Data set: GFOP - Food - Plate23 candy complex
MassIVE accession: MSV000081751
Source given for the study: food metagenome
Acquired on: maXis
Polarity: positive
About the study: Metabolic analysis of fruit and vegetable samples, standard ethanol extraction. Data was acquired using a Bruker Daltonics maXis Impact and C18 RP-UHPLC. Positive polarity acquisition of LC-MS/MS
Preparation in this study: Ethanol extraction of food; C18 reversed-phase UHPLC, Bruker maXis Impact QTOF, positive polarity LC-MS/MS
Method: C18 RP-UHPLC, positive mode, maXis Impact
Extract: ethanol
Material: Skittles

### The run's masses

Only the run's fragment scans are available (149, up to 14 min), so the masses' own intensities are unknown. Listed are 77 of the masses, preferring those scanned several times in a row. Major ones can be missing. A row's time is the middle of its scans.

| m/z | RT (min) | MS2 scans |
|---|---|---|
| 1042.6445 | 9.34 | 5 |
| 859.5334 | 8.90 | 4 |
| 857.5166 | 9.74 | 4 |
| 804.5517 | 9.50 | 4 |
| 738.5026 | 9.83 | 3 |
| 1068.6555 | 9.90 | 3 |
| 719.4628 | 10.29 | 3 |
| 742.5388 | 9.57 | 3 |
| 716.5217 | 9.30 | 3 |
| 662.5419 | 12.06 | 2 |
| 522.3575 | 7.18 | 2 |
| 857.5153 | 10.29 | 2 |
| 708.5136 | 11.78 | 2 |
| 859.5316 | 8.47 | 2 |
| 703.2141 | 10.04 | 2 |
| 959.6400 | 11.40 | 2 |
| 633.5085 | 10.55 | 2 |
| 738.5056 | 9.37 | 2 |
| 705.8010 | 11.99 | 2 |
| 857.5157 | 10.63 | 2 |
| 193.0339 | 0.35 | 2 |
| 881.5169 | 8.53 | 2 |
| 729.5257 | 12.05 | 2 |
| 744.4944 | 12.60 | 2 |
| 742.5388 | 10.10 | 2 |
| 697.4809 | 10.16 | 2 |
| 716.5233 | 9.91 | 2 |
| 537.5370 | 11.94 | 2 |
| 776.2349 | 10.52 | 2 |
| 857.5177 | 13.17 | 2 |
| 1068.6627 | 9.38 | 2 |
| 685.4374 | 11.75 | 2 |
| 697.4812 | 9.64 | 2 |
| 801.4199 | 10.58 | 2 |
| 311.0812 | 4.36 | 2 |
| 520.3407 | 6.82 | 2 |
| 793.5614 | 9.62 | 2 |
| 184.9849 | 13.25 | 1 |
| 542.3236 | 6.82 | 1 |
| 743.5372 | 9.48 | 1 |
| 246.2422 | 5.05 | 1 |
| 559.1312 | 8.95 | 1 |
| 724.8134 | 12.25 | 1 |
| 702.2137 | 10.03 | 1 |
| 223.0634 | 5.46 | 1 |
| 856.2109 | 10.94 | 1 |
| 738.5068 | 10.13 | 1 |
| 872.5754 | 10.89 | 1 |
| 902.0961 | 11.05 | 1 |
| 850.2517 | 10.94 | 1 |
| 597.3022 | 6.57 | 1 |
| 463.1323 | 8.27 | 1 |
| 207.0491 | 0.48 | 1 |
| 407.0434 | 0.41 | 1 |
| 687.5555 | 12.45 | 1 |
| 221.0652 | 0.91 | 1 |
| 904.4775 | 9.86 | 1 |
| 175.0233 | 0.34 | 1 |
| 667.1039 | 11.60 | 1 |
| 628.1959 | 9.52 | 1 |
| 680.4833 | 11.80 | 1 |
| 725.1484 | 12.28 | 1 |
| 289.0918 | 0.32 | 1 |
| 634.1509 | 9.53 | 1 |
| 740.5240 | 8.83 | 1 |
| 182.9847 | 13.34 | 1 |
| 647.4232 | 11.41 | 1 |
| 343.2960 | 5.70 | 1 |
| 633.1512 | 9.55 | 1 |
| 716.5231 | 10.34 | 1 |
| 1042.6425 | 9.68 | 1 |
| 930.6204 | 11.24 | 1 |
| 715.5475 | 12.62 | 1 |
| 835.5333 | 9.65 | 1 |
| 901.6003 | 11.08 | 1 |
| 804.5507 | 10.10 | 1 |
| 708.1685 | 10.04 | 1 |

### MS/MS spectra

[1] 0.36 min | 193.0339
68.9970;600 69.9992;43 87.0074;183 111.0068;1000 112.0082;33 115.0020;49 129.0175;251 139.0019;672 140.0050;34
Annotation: [M+H]+ of Citric acid (C6H8O7); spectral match. O=C(O)CC(O)(CC(=O)O)C(=O)O.
Peaks:
68.9970 C3HO2+
87.0074 C3H3O3+
111.0068 C5H3O3+
115.0020 C4H3O4+
129.0175 C5H5O4+

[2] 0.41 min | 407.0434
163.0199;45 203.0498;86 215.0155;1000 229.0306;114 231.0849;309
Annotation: Comes out with scan 1, and the two masses fit one molecule, C6H8O7, as [M+H]+ there and [2M+Na]+ here. [2M+Na]+ of C6H8O7, probably Citric acid, O=C(O)CC(O)(CC(=O)O)C(=O)O. This ion alone may not settle the call. (p = 0.78).
Peaks:
163.0199 C3H8NaO6+
215.0155 C6H8NaO7+
229.0306 C7H10NaO7+

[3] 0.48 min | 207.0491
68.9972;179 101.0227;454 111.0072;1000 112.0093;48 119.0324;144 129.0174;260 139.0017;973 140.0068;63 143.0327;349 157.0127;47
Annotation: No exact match. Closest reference: Citric acid, O=C(O)CC(O)(CC(=O)O)C(=O)O ([M+H]+ 193.0343), shifted by +14.0157 (+CH2). Likely C7H10O7, observed as [M+H]+. Most simply one more CH2 (methylated form or homolog), position undetermined. The link is tentative.
Peaks:
68.9972 C3HO2+
101.0227 C4H5O3+
111.0072 C5H3O3+
129.0174 C5H5O4+
143.0327 C6H7O4+
157.0127 C6H5O5+

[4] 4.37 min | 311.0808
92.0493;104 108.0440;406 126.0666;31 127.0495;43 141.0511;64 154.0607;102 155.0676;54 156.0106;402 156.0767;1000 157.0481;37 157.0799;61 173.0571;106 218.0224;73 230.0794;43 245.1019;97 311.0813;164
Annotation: [M+H]+ of C12H14N4O4S, probably Sulfadimethoxine, COc1cc(NS(=O)(=O)c2ccc(N)cc2)nc(OC)n1. (p = 0.79).
Possible structures for C12H14N4O4S [M+H]+ (probability):
Sulfadimethoxine, COc1cc(NS(=O)(=O)c2ccc(N)cc2)nc(OC)n1, p=79%
sulphamoprine, COc1cc(OC)nc(NS(=O)(=O)c2ccc(N)cc2)n1, p=9%
Sulfadoxine, COc1ncnc(NS(=O)(=O)c2ccc(N)cc2)c1OC, p=5%
none of these, p=7%
Peaks:
92.0493 C6H6N+ (piece *c1ccc(N)cc1)
108.0440 C6H6NO+
127.0495 C5H7N2O2+
154.0607 C6H8N3O2+ (piece *Nc1cc(OC)nc(OC)n1)
156.0106 C6H6NO2S+ (piece *S(=O)(=O)c1ccc(N)cc1)
156.0767 C6H10N3O2+ (piece *Nc1cc(OC)nc(OC)n1)
173.0571 C9H7N3O+•
218.0224 C6H8N3O4S+ (piece *S(=O)(=O)Nc1cc(OC)nc(OC)n1)
245.1019 C12H13N4O2+
311.0813 C12H15N4O4S+ (precursor)

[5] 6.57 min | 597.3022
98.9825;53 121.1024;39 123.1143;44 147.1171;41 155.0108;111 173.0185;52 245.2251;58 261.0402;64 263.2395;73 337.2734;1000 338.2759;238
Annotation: A weak lead: LPI 18:2, C27H49O12P, [M+H]+. A better scan would help confirm this. (p = 0.55).
Peaks:
245.2251 C18H29+
337.2734 C21H37O3+

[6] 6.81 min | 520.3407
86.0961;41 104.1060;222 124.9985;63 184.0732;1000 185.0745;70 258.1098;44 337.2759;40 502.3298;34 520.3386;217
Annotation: [M+H]+ of LPC 18:2, C26H50NO7P (rule-based lipid annotation).
Peaks:
86.0961 C5H12N+
104.1060 C5H14NO+
124.9985 C2H6O4P+
184.0732 C5H15NO4P+
520.3386 C26H51NO7P+ (precursor)

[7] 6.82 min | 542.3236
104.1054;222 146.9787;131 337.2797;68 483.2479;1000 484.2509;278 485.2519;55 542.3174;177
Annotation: Elutes with scan 6, and together they fit one molecule, C26H50NO7P, as [M+H]+ there and [M+Na]+ here. The ion is then C26H50NNaO7P+.
Peaks:
104.1054 C5H14NO+
483.2479 C23H41NaO7P+
542.3174 C26H50NNaO7P+ (precursor)

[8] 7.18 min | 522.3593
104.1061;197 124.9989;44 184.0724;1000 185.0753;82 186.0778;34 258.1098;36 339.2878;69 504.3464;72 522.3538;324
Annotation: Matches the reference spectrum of LPC 18:1: C26H52NO7P, ion [M+H]+. Double-bond position and branching are not determined.
Peaks:
104.1061 C5H14NO+
184.0724 C5H15NO4P+
339.2878 C21H39O3+
522.3538 C26H53NO7P+ (precursor)

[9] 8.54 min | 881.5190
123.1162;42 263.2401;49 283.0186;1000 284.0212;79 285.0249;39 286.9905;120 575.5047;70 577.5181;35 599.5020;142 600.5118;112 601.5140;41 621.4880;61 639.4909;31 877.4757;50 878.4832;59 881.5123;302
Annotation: Likely formula C45H79O13P ([M+Na]+, ion C45H79NaO13P+). (p = 0.96).
Peaks:
123.1162 C9H15+
286.9905 C8H9NaO8P+
599.5020 C39H67O4+
881.5123 C45H79NaO13P+ (precursor)

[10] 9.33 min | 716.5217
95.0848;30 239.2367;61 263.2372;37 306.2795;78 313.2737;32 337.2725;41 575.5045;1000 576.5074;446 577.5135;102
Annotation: Fragments are those of a phosphatidylethanolamine. Mass fits PE 34:2, C39H74NO8P, as [M+H]+.
Peaks:
239.2367 C16H31O+
337.2725 C21H37O3+

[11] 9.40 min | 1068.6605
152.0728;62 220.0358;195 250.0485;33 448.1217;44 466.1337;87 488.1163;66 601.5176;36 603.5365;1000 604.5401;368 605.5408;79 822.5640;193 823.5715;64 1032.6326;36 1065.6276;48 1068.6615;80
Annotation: Likely formula C53H98NO18P ([M+H]+, ion C53H99NO18P+). (p = 0.77).
Possible structures for C53H98NO18P [M+H]+ (probability):
CCCCCCCCC=CCCCCCCCC(=O)OCC(COP(=O)(O)OCCNCC1(O)OCC(O)C(OC2OC(CO)C(O)C(O)C2O)C1O)OC(=O)CCCCCCCC=CCCCCCCCC (in silico), p=13%
none of these, p=87%
Peaks:
220.0358 C7H11NO5P+
1068.6615 C53H99NO18P+ (precursor)

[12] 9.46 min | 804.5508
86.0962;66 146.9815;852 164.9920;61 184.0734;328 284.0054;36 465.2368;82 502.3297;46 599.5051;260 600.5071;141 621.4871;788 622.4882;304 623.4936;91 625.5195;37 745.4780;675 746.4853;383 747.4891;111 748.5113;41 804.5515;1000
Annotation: A weak lead: PC 36:4, C44H80NO8P, [M+Na]+. (p = 0.61).
Peaks:
86.0962 C5H12N+
146.9815 C2H5NaO4P+
164.9920 C2H7NaO5P+
621.4871 C41H65O4+
625.5195 C41H69O4+
745.4780 C41H71NaO8P+
746.4853 C41H72NaO8P+•
804.5515 C44H80NNaO8P+ (precursor)

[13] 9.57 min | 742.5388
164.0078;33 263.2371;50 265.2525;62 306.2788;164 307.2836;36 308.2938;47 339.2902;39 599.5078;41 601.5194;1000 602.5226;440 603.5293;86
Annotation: Lipid: PE 36:3 (C41H76NO8P, [M+H]+).
Peaks:
263.2371 C18H31O+
265.2525 C18H33O+
306.2788 C20H36NO+
308.2938 C20H38NO+
601.5194 C39H69O4+
603.5293 C39H71O4+

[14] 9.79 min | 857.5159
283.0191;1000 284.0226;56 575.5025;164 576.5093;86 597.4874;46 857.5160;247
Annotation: Likely formula C43H79O13P ([M+Na]+, ion C43H79NaO13P+). (p = 0.99).
Peaks:
575.5025 C37H67O4+
597.4874 C39H65O4+
857.5160 C43H79NaO13P+ (precursor)

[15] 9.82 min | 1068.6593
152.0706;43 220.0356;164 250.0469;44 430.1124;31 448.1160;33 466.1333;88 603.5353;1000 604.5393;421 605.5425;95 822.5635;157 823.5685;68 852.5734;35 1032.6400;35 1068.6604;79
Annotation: Likely formula C53H98NO18P ([M+H]+, ion C53H99NO18P+). (p = 0.78).
Possible structures for C53H98NO18P [M+H]+ (probability):
CCCCCCCCC=CCCCCCCCC(=O)OCC(COP(=O)(O)OCCNCC1(O)OCC(O)C(OC2OC(CO)C(O)C(O)C2O)C1O)OC(=O)CCCCCCCC=CCCCCCCCC (in silico), p=13%
none of these, p=87%
Peaks:
152.0706 C8H10NO2+
220.0356 C7H11NO5P+
250.0469 C8H13NO6P+
1068.6604 C53H99NO18P+ (precursor)

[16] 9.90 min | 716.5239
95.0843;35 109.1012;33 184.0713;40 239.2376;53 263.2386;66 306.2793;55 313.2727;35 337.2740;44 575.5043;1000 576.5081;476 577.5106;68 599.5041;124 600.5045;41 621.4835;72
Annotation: [M+H]+ of PE 34:2, C39H74NO8P (rule-based lipid annotation).
Peaks:
306.2793 C20H36NO+
621.4835 C34H70O7P+

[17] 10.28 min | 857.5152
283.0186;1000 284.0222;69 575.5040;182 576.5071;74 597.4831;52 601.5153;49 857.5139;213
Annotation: Likely formula C43H79O13P ([M+Na]+, ion C43H79NaO13P+). (p = 0.99) Likely class: Glycerophospholipids.

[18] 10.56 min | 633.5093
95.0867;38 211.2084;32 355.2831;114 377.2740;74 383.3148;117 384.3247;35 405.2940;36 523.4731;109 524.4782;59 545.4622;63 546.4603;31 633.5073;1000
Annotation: Likely formula C37H70O6 ([M+Na]+, ion C37H70NaO6+). (p = 0.93). Likely class: Glycerolipids.
Peaks:
355.2831 C21H39O4+
383.3148 C23H43O4+
405.2940 C23H42NaO4+
633.5073 C37H70NaO6+ (precursor)

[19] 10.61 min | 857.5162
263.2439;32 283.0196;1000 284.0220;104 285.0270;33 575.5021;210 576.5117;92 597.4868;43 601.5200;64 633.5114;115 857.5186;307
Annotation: Likely formula C43H79O13P ([M+Na]+, ion C43H79NaO13P+). (p = 0.98). Likely class: Glycerophospholipids.
Peaks:
575.5021 C37H67O4+
597.4868 C39H65O4+
857.5186 C43H79NaO13P+ (precursor)

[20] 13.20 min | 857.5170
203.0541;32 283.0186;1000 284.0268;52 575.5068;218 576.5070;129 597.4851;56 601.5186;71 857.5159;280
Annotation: Likely formula C43H79O13P ([M+Na]+, ion C43H79NaO13P+). (p = 0.99). Likely class: Glycerophospholipids.
Peaks:
601.5186 C39H69O4+
857.5159 C43H79NaO13P+ (precursor)

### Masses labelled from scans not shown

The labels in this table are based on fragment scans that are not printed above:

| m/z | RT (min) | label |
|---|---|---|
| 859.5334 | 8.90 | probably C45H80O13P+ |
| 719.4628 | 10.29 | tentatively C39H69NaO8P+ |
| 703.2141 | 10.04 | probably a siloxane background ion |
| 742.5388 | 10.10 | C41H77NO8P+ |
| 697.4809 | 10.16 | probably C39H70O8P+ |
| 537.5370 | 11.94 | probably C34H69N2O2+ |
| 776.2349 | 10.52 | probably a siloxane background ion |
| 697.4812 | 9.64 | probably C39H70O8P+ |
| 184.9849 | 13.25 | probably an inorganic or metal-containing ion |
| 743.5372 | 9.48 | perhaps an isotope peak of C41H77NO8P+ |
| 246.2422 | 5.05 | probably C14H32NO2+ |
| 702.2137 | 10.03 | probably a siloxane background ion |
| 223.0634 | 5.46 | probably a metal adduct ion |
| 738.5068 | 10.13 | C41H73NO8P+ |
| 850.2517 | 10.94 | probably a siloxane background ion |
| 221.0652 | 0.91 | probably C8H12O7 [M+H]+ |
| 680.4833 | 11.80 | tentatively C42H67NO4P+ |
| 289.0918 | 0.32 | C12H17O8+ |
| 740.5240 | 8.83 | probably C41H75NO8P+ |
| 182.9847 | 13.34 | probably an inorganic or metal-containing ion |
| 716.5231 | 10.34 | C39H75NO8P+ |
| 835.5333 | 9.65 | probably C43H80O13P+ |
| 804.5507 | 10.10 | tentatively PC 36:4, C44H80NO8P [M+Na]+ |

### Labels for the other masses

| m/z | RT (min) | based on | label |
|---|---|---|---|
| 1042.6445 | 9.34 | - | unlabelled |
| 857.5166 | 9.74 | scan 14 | probably C43H79O13P [M+Na]+ |
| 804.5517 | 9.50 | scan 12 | tentatively PC 36:4, C44H80NO8P [M+Na]+ |
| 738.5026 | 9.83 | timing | probably [M+Na]+ of the molecule that gives 716.5233 (PE 34:2) |
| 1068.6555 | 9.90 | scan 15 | probably C53H98NO18P [M+H]+ |
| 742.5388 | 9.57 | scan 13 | PE 36:3, C41H76NO8P [M+H]+ |
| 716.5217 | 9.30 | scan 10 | PE 34:2, C39H74NO8P [M+H]+ |
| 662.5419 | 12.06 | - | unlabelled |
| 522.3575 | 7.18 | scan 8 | putatively LPC 18:1, C26H52NO7P [M+H]+ |
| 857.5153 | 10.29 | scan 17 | probably C43H79O13P [M+Na]+ |
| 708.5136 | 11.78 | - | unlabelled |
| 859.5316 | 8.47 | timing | probably [M+H]+ of the molecule that gives 881.5169 (C45H79O13P) |
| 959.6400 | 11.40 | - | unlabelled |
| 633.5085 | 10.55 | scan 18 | probably C37H70O6 [M+Na]+ |
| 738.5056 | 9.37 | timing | probably [M+Na]+ of the molecule that gives 716.5217 (PE 34:2) |
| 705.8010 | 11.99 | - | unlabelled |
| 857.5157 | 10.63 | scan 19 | probably C43H79O13P [M+Na]+ |
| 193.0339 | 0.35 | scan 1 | putatively Citric acid, C6H8O7 [M+H]+ |
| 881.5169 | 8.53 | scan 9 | probably C45H79O13P [M+Na]+ |
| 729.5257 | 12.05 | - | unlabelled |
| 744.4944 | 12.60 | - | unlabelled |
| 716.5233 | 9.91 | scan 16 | PE 34:2, C39H74NO8P [M+H]+ |
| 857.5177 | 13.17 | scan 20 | probably C43H79O13P [M+Na]+ |
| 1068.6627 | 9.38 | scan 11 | probably C53H98NO18P [M+H]+ |
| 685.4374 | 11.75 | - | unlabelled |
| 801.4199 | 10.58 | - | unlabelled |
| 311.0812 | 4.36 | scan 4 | likely Sulfadimethoxine, C12H14N4O4S [M+H]+, often an added standard |
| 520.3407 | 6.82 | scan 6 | LPC 18:2, C26H50NO7P [M+H]+ |
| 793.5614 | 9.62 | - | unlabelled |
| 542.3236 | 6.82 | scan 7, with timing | probably [M+Na]+ of the molecule that gives 520.3407 (LPC 18:2) |
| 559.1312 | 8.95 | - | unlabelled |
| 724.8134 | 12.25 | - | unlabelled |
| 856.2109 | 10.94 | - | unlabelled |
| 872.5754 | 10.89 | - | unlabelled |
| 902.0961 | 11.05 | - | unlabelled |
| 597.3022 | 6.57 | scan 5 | tentatively LPI 18:2, C27H49O12P [M+H]+ |
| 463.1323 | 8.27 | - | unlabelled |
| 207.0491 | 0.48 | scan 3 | probably C7H10O7 [M+H]+ |
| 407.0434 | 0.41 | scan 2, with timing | probably [2M+Na]+ of the molecule that gives 193.0339 (putatively Citric acid) |
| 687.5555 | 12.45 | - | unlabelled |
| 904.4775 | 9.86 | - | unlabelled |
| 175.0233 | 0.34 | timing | probably [M+H-H2O]+ of the molecule that gives 193.0339 (putatively Citric acid) |
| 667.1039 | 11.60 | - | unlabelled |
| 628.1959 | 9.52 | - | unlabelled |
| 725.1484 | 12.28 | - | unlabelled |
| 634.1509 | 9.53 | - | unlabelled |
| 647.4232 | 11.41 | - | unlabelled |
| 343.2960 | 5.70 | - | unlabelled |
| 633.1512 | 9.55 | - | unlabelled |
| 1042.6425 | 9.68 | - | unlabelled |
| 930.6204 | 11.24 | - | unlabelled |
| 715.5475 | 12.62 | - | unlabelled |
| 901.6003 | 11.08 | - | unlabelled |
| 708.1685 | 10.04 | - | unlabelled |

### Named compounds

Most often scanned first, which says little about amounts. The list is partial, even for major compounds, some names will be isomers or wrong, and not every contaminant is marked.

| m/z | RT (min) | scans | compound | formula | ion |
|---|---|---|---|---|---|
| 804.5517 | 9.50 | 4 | tentatively PC 36:4 | C44H80NO8P | [M+Na]+ |
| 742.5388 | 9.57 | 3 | PE 36:3 | C41H76NO8P | [M+H]+ |
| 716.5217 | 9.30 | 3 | PE 34:2 | C39H74NO8P | [M+H]+ |
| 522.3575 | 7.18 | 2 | putatively LPC 18:1 | C26H52NO7P | [M+H]+ |
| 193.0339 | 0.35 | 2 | putatively Citric acid | C6H8O7 | [M+H]+ |
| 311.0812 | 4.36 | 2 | likely Sulfadimethoxine, often an added standard | C12H14N4O4S | [M+H]+ |
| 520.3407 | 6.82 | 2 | LPC 18:2 | C26H50NO7P | [M+H]+ |
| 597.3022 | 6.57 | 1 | tentatively LPI 18:2 | C27H49O12P | [M+H]+ |